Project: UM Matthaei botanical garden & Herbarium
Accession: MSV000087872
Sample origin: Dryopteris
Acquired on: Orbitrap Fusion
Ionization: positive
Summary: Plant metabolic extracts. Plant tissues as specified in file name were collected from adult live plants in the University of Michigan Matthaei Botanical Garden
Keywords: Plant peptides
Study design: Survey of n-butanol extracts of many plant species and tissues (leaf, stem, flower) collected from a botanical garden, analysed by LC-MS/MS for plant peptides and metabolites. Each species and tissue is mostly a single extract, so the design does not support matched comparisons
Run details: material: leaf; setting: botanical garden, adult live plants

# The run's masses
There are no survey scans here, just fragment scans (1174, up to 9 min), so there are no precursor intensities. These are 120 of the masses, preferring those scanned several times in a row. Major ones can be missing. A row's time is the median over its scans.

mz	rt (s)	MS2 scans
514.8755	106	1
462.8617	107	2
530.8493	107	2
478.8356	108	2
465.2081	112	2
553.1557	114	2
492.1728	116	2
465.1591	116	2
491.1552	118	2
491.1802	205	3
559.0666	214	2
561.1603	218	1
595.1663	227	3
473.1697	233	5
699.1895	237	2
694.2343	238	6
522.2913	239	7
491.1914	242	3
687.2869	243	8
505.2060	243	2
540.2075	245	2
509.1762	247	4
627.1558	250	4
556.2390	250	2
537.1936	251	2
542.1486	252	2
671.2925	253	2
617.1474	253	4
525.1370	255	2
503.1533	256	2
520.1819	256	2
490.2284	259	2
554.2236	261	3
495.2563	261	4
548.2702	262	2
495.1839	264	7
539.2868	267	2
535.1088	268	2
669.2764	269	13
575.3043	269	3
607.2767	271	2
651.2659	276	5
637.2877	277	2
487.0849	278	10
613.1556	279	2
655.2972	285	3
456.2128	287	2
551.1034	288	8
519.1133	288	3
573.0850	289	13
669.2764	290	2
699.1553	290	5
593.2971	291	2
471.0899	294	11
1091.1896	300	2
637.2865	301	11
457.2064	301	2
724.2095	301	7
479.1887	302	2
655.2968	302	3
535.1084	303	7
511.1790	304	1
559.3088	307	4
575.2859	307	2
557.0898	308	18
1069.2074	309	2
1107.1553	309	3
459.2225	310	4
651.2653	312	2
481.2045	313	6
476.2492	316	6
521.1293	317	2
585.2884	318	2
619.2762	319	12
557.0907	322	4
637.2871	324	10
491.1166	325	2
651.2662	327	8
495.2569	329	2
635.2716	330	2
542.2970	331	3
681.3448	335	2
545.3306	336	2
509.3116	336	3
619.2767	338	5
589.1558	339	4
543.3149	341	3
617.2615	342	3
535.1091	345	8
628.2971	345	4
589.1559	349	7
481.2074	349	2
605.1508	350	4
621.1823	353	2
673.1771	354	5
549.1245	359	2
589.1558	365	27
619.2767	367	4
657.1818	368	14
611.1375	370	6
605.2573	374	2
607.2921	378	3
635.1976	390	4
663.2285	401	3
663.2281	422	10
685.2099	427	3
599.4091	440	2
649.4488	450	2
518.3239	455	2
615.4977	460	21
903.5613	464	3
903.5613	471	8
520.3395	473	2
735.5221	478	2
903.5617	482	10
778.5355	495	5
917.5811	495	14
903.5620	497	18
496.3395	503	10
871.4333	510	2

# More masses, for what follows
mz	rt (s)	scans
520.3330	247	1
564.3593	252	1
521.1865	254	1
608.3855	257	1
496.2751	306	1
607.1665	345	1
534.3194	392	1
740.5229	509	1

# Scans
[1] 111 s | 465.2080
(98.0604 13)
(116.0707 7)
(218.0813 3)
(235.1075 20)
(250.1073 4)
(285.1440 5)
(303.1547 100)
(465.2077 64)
Neutral losses: C6H10O5 to 303.1547. Tentatively COC1=C(NC(CCC(N)=O)COC2OC(CO)C(O)C(O)C2O)CC(O)(CO)CC1=O or a related isomer (C19H32N2O11, [M+H]+).
Structure candidates for C19H32N2O11 [M+H]+, most likely first: COC1=C(NC(CCC(N)=O)COC2OC(CO)C(O)C(O)C2O)CC(O)(CO)CC1=O, p=38% | COC1=C(NC(CCC(N)=O)COC2C(CO)OC(O)C(O)C2O)CC(O)(CO)CC1=O, p=18% | COC1=C(NC(CO)CCC(N)=O)CC(CO)(OC2C(CO)OC(O)C(O)C2O)CC1=O, p=3% | something else, p=41%

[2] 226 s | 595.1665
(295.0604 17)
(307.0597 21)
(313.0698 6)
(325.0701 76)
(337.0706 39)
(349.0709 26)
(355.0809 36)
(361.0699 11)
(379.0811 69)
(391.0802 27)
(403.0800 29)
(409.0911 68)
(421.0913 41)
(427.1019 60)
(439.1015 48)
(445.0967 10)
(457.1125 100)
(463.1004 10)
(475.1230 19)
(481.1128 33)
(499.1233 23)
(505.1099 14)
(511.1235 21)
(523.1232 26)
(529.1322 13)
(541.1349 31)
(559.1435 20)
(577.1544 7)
Neutral formula C27H30O15 ([M+H]+); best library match Vicenin 2, SMILES O=c1cc(-c2ccc(O)cc2)oc2c(C3OC(CO)C(O)C(O)C3O)c(O)c(C3OC(CO)C(O)C(O)C3O)c(O)c12. (Phenylpropanoids and polyketides > Flavonoids)

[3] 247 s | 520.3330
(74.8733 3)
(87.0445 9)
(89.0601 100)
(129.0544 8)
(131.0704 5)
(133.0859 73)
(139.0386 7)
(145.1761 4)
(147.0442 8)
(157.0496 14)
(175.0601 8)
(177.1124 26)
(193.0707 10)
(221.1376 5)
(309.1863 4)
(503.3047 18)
Formula C22H46O12, ion [M+NH4]+. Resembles undecaethylene glycol (C(COCCOCCOCCO)OCCOCCOCCOCCOCCOCCOCCO) but not peak for peak; possibly an isomer. Compound class: Organic oxygen compounds / Organooxygen compounds.

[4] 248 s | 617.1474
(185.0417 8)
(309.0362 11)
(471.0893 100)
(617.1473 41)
[M+Na]+ of C27H30O15: Kaempferol-3-O-glucoside-7-O-rhamnoside, CC1OC(Oc2cc(O)c3c(=O)c(OC4OC(CO)C(O)C(O)C4O)c(-c4ccc(O)cc4)oc3c2)C(O)C(O)C1O, or an isomer much like it. Class: Flavonoids.
Structure candidates for C27H30O15 [M+Na]+, most likely first: Kaempferol-3-O-glucoside-7-O-rhamnoside, CC1OC(Oc2cc(O)c3c(=O)c(OC4OC(CO)C(O)C(O)C4O)c(-c4ccc(O)cc4)oc3c2)C(O)C(O)C1O, p=31% | kaempferol 3-O-rhamnoside-7-O-glucoside, CC1OC(Oc2c(-c3ccc(O)cc3)oc3cc(OC4OC(CO)C(O)C(O)C4O)cc(O)c3c2=O)C(O)C(O)C1O, p=11% | CC1OC(Oc2cc(O)cc3oc(-c4ccc(O)cc4)c(OC4OC(CO)C(O)C(O)C4O)c(=O)c23)C(O)C(O)C1O, p=3% | something else, p=55%

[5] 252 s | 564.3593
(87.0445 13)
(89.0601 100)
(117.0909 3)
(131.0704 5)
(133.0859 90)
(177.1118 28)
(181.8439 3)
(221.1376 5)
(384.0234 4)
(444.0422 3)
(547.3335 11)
C24H50O13, seen as [M+NH4]+. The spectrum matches dodecaethylene glycol, OCCOCCOCCOCCOCCOCCOCCOCCOCCOCCOCCOCCO (MSI level 2). Class: Organooxygen compounds.

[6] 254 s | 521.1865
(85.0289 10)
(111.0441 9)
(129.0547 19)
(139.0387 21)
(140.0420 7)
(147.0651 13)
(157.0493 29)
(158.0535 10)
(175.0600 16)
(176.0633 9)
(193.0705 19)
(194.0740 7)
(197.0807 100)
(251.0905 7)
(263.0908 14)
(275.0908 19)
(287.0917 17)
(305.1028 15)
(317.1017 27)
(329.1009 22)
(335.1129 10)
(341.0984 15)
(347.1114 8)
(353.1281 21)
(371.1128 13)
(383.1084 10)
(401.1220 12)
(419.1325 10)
Neutral losses: C12H20O10 to 197.0807. Tentatively CCCC(=O)c1c(O)c(C2OC(CO)C(O)C(O)C2O)c(O)c(C2OC(CO)C(O)C(O)C2O)c1O (C22H32O14, [M+H]+). This scan alone may not settle the call.
Structure candidates for C22H32O14 [M+H]+, most likely first: CCCC(=O)c1c(O)c(C2OC(CO)C(O)C(O)C2O)c(O)c(C2OC(CO)C(O)C(O)C2O)c1O, p=62% | something else, p=38%

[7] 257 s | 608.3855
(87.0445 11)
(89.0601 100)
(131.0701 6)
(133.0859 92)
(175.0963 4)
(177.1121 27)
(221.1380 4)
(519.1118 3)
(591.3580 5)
Formula C26H54O14, ion [M+NH4]+. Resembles HO-PEG13-OH (OCCOCCOCCOCCOCCOCCOCCOCCOCCOCCOCCOCCOCCO) but not peak for peak; possibly an isomer.

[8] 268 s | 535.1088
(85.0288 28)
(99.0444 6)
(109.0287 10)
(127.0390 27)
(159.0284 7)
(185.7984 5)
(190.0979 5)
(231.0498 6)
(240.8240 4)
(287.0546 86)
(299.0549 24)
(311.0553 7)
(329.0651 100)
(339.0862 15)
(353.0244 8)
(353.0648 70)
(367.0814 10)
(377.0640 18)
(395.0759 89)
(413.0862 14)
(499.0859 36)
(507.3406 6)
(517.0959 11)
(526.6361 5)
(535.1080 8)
Tentatively O=C(O)CC(=O)OCC1OC(c2c(O)cc3oc(-c4ccc(O)c(O)c4)cc(=O)c3c2O)C(O)C(O)C1O (C24H22O14, [M+H]+). Class: Flavonoids.
Structure candidates for C24H22O14 [M+H]+, most likely first: O=C(O)CC(=O)OCC1OC(c2c(O)cc3oc(-c4ccc(O)c(O)c4)cc(=O)c3c2O)C(O)C(O)C1O, p=53% | something else, p=47%

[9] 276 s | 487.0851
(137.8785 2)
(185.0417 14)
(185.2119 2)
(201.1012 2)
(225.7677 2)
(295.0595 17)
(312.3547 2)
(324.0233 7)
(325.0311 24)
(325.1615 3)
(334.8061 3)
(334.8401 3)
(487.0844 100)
Neutral losses: C6H10O5 to 325.0311. [M+Na]+ of C21H20O12; probably Hyperoside, O=c1c(OC2OC(CO)C(O)C(O)C2O)c(-c2ccc(O)c(O)c2)oc2cc(O)cc(O)c12 or a near isomer. Class: Flavonoids.
Structure candidates for C21H20O12 [M+Na]+, most likely first: Hyperoside, O=c1c(OC2OC(CO)C(O)C(O)C2O)c(-c2ccc(O)c(O)c2)oc2cc(O)cc(O)c12, p=16% | Isoquercitroside, O=c1c(OC2OC(C(O)CO)C(O)C2O)c(-c2ccc(O)c(O)c2)oc2cc(O)cc(O)c12, p=8% | O=c1c(OC2OC(CO)C(O)C(O)C2O)c(-c2ccc(O)cc2)oc2cc(O)c(O)c(O)c12, p=3% | something else, p=73%

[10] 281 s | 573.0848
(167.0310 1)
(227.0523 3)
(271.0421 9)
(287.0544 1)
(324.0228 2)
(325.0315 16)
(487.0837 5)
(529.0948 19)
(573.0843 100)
Level 3: C24H22O15 | [M+Na]+ | Quercetin 3-O-malonylglucoside or isomer | O1C(COC(=O)CC(=O)O)C(O)C(O)C(O)C1Oc1c(-c2ccc(O)c(O)c2)oc2cc(O)cc(O)c2c1=O. Class: Phenylpropanoids and polyketides / Flavonoids.

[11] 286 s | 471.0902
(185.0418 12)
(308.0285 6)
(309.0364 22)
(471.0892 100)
Neutral losses: C6H10O5 to 309.0364. [M+Na]+ of C21H20O11; probably Kaempferol-3-O-glucoside, O=c1c(OC2OC(CO)C(O)C(O)C2O)c(-c2ccc(O)cc2)oc2cc(O)cc(O)c12 or a near isomer.

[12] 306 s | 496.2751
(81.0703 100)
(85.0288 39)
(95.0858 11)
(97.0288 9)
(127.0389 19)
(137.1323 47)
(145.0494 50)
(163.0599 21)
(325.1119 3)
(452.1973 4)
Tentatively Jasminoside N, CC(C)=CCCC(C)=CCOC1OC(COC2OC(CO)C(O)C(O)C2O)C(O)C(O)C1O or a related isomer (C22H38O11, [M+NH4]+). Class: Prenol lipids.
Structure candidates for C22H38O11 [M+NH4]+, most likely first: Jasminoside N, CC(C)=CCCC(C)=CCOC1OC(COC2OC(CO)C(O)C(O)C2O)C(O)C(O)C1O, p=12% | C=CC(C)(CCC=C(C)C)OC1OC(CO)C(OC2OC(CO)C(O)C(O)C2O)C(O)C1O, p=9% | CC(C)=CCCC(C)=CCOC1OC(CO)C(OC2OC(CO)C(O)C(O)C2O)C(O)C1O, p=6% | C=CC(C)(CCC=C(C)C)OC1OC(COC2OC(CO)C(O)C(O)C2O)C(O)C(O)C1O (in silico), p=3% | something else, p=70%

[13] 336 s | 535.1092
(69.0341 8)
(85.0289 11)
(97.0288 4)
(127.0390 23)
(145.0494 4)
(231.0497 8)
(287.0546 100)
[M+H]+ of C24H22O14; probably UNII-Y21Y84KXUM, O=C(O)CC(=O)OCC1OC(Oc2c(-c3ccc(O)cc3)oc3cc(O)cc(O)c3c2=O)C(O)C(O)C1O or a near isomer. Class: Flavonoids.

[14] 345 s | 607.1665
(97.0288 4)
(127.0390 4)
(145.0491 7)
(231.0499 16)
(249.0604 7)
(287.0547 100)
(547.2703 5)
Tentatively CC(=O)OC1C(CO)OC(Oc2c(-c3ccc(O)cc3)oc3cc(OC4OC(C)C(O)C(O)C4O)cc(O)c3c2=O)C1O or a related isomer (C28H30O15, [M+H]+). Class: Flavonoids.

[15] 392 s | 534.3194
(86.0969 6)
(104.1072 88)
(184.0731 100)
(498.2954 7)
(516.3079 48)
Neutral losses: H2O to 516.3079. Probably PC 18:2, C26H48NO8P, as [M+H]+.

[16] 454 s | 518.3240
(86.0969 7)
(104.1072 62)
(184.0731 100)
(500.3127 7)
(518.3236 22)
Lipid: LPC 18:3 (C26H48NO7P, [M+H]+).

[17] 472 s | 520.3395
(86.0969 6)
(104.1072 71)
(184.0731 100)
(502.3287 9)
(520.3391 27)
lysophosphatidylcholine; LPC 18:2; C26H50NO7P; [M+H]+. The chain is known only by its carbons and double bonds.

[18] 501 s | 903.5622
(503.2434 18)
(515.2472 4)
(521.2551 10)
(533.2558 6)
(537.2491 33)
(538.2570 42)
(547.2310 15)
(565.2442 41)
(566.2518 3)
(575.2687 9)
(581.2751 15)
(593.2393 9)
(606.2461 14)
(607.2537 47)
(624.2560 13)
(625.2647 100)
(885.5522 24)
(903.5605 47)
Neutral losses: H2O to 885.5522. Tentatively C=Cc1c(C)c2cc3nc(c4c5nc(cc6[nH]c(cc1[nH]2)c(C)c6CC)C(C)=C5C(=O)OC4(O)C(=O)OC)C(CCC(=O)OCC=C(C)CCCC(C)CCCC(C)CCCC(C)C)C3C or a related isomer (C55H74N4O7, [M+H]+). Class: Tetrapyrroles and derivatives.

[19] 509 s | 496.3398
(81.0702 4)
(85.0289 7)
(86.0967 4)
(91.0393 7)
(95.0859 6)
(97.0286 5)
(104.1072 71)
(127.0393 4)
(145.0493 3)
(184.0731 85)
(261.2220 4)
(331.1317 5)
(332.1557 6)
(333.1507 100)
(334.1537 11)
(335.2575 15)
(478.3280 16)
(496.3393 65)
lysophosphatidylcholine; LPC 16:0; C24H50NO7P; [M+H]+. The spectrum gives chain length, not branching or attachment site.

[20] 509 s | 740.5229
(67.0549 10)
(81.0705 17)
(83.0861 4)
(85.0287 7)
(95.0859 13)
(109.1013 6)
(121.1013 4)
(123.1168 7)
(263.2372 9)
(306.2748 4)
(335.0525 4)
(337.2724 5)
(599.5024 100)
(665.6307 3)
[M+H]+ of PE 36:4, C41H74NO8P (rule-based lipid annotation).

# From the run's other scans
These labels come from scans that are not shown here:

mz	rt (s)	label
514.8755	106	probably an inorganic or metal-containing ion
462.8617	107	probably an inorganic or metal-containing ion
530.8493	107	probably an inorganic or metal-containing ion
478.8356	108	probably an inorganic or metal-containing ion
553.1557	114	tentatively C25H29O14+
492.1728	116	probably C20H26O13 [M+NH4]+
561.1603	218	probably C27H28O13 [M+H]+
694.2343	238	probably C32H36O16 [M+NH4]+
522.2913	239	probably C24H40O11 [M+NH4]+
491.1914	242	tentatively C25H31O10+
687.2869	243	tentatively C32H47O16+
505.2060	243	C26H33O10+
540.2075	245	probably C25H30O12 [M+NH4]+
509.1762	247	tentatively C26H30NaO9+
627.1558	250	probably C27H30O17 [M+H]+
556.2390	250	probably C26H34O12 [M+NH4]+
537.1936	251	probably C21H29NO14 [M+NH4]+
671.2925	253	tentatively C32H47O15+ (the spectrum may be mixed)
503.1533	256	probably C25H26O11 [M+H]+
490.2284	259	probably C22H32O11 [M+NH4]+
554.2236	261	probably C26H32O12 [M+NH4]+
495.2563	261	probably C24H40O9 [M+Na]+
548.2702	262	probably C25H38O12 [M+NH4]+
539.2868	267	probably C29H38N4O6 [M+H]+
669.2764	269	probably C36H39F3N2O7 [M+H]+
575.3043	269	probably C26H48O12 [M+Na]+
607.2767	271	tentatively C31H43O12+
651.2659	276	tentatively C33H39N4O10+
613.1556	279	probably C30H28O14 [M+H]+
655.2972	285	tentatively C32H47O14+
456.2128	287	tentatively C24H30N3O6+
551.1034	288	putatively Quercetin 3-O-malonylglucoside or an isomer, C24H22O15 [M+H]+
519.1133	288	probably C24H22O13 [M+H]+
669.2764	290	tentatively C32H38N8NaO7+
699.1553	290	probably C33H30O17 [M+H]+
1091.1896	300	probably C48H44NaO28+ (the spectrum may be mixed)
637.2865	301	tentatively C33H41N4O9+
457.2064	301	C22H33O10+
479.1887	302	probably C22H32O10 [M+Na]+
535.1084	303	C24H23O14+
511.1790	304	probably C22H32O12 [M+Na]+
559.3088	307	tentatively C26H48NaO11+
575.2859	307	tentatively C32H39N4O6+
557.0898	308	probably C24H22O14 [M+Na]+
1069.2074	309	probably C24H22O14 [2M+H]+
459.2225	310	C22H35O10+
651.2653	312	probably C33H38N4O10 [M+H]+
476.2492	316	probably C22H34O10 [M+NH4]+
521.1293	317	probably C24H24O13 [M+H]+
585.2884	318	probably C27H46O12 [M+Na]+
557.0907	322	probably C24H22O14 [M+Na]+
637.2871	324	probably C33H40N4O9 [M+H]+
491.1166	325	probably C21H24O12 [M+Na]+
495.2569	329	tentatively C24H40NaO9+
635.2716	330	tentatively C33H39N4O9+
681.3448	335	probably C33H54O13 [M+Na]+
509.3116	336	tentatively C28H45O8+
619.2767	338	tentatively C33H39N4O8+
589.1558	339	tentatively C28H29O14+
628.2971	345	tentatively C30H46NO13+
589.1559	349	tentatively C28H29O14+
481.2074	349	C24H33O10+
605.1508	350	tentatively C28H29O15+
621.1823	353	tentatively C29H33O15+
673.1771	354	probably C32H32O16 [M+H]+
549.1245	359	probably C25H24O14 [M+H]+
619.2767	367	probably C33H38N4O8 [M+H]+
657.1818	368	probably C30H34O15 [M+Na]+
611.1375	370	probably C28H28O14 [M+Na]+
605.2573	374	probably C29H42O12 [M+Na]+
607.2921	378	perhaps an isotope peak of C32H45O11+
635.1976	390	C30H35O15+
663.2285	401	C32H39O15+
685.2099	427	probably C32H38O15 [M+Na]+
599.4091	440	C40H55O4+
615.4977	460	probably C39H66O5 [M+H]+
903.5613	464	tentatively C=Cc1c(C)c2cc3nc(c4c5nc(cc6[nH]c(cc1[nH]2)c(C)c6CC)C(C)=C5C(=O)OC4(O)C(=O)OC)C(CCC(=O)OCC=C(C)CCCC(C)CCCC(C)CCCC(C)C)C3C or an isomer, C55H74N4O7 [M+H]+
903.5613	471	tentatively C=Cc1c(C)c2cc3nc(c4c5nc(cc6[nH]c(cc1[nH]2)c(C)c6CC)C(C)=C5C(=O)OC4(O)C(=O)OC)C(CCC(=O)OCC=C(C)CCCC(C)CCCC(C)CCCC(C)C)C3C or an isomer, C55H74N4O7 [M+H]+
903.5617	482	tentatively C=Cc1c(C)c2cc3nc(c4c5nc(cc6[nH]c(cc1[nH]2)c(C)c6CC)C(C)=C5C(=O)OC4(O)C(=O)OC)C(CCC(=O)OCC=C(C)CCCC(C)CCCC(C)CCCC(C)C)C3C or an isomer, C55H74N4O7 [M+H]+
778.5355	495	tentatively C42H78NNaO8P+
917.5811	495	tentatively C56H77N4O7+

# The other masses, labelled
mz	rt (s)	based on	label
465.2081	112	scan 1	tentatively COC1=C(NC(CCC(N)=O)COC2OC(CO)C(O)C(O)C2O)CC(O)(CO)CC1=O or an isomer, C19H32N2O11 [M+H]+
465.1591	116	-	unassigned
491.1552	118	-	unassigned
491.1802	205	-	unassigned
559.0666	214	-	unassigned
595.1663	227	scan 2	putatively Vicenin 2, C27H30O15 [M+H]+
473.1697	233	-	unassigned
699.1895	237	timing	probably [M+Na]+ of the molecule that gives 694.2343 (C32H36O16)
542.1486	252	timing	probably [M+Na]+ of the molecule that gives 537.1936 (C21H29NO14)
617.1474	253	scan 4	Kaempferol-3-O-glucoside-7-O-rhamnoside or an isomer, C27H30O15 [M+Na]+
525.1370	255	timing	probably [M+Na]+ of the molecule that gives 503.1533 (C25H26O11)
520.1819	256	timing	probably [M+NH4]+ of the molecule that gives 503.1533 (C25H26O11)
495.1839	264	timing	probably [M+Na]+ of the molecule that gives 490.2284 (C22H32O11)
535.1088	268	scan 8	tentatively O=C(O)CC(=O)OCC1OC(c2c(O)cc3oc(-c4ccc(O)c(O)c4)cc(=O)c3c2O)C(O)C(O)C1O, C24H22O14 [M+H]+
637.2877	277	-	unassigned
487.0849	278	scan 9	likely Hyperoside or an isomer, C21H20O12 [M+Na]+
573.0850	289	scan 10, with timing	probably [M+Na]+ of the molecule that gives 551.1034 (putatively Quercetin 3-O-malonylglucoside or an isomer)
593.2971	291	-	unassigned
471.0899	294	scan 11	likely Kaempferol-3-O-glucoside or an isomer, C21H20O11 [M+Na]+
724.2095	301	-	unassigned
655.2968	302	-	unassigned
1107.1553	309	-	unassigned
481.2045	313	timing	probably [M+Na]+ of the molecule that gives 476.2492 (C22H34O10)
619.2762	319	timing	probably [M+H-H2O]+ of the molecule that gives 637.2871 (C33H40N4O9)
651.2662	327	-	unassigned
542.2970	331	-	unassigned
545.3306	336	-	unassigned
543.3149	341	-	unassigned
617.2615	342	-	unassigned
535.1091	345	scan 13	likely UNII-Y21Y84KXUM or an isomer, C24H22O14 [M+H]+
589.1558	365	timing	probably [M+H]+ of the molecule that gives 611.1375 (C28H28O14)
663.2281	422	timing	probably [M+H]+ of the molecule that gives 685.2099 (C32H38O15)
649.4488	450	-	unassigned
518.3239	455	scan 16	LPC 18:3, C26H48NO7P [M+H]+
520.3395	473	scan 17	LPC 18:2, C26H50NO7P [M+H]+
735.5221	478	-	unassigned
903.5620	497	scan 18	tentatively C=Cc1c(C)c2cc3nc(c4c5nc(cc6[nH]c(cc1[nH]2)c(C)c6CC)C(C)=C5C(=O)OC4(O)C(=O)OC)C(CCC(=O)OCC=C(C)CCCC(C)CCCC(C)CCCC(C)C)C3C or an isomer, C55H74N4O7 [M+H]+
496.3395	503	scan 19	LPC 16:0, C24H50NO7P [M+H]+
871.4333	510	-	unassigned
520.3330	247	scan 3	tentatively undecaethylene glycol or an isomer, C22H46O12 [M+NH4]+, usually a lab contaminant
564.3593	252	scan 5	putatively dodecaethylene glycol, C24H50O13 [M+NH4]+, usually a lab contaminant
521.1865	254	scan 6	tentatively CCCC(=O)c1c(O)c(C2OC(CO)C(O)C(O)C2O)c(O)c(C2OC(CO)C(O)C(O)C2O)c1O, C22H32O14 [M+H]+
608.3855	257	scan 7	tentatively HO-PEG13-OH or an isomer, C26H54O14 [M+NH4]+, usually a lab contaminant
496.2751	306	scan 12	tentatively Jasminoside N or an isomer, C22H38O11 [M+NH4]+
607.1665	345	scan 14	tentatively CC(=O)OC1C(CO)OC(Oc2c(-c3ccc(O)cc3)oc3cc(OC4OC(C)C(O)C(O)C4O)cc(O)c3c2=O)C1O or an isomer, C28H30O15 [M+H]+
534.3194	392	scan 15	likely PC 18:2, C26H48NO8P [M+H]+
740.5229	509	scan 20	PE 36:4, C41H74NO8P [M+H]+

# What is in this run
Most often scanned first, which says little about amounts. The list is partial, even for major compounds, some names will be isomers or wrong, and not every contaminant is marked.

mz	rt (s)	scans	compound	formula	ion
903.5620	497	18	tentatively C=Cc1c(C)c2cc3nc(c4c5nc(cc6[nH]c(cc1[nH]2)c(C)c6CC)C(C)=C5C(=O)OC4(O)C(=O)OC)C(CCC(=O)OCC=C(C)CCCC(C)CCCC(C)CCCC(C)C)C3C or an isomer	C55H74N4O7	[M+H]+
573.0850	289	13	putatively Quercetin 3-O-malonylglucoside or an isomer	C24H22O15	probably [M+Na]+
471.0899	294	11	likely Kaempferol-3-O-glucoside or an isomer	C21H20O11	[M+Na]+
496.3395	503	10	LPC 16:0	C24H50NO7P	[M+H]+
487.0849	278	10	likely Hyperoside or an isomer	C21H20O12	[M+Na]+
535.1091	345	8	likely UNII-Y21Y84KXUM or an isomer	C24H22O14	[M+H]+
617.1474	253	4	Kaempferol-3-O-glucoside-7-O-rhamnoside or an isomer	C27H30O15	[M+Na]+
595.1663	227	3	putatively Vicenin 2	C27H30O15	[M+H]+
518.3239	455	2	LPC 18:3	C26H48NO7P	[M+H]+
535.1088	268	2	tentatively O=C(O)CC(=O)OCC1OC(c2c(O)cc3oc(-c4ccc(O)c(O)c4)cc(=O)c3c2O)C(O)C(O)C1O	C24H22O14	[M+H]+
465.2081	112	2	tentatively COC1=C(NC(CCC(N)=O)COC2OC(CO)C(O)C(O)C2O)CC(O)(CO)CC1=O or an isomer	C19H32N2O11	[M+H]+
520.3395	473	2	LPC 18:2	C26H50NO7P	[M+H]+
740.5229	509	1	PE 36:4	C41H74NO8P	[M+H]+
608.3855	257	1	tentatively HO-PEG13-OH or an isomer, usually a lab contaminant	C26H54O14	[M+NH4]+
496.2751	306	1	tentatively Jasminoside N or an isomer	C22H38O11	[M+NH4]+
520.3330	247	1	tentatively undecaethylene glycol or an isomer, usually a lab contaminant	C22H46O12	[M+NH4]+
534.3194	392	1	likely PC 18:2	C26H48NO8P	[M+H]+
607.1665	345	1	tentatively CC(=O)OC1C(CO)OC(Oc2c(-c3ccc(O)cc3)oc3cc(OC4OC(C)C(O)C(O)C4O)cc(O)c3c2=O)C1O or an isomer	C28H30O15	[M+H]+
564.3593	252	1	putatively dodecaethylene glycol, usually a lab contaminant	C24H50O13	[M+NH4]+
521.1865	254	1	tentatively CCCC(=O)c1c(O)c(C2OC(CO)C(O)C(O)C2O)c(O)c(C2OC(CO)C(O)C(O)C2O)c1O	C22H32O14	[M+H]+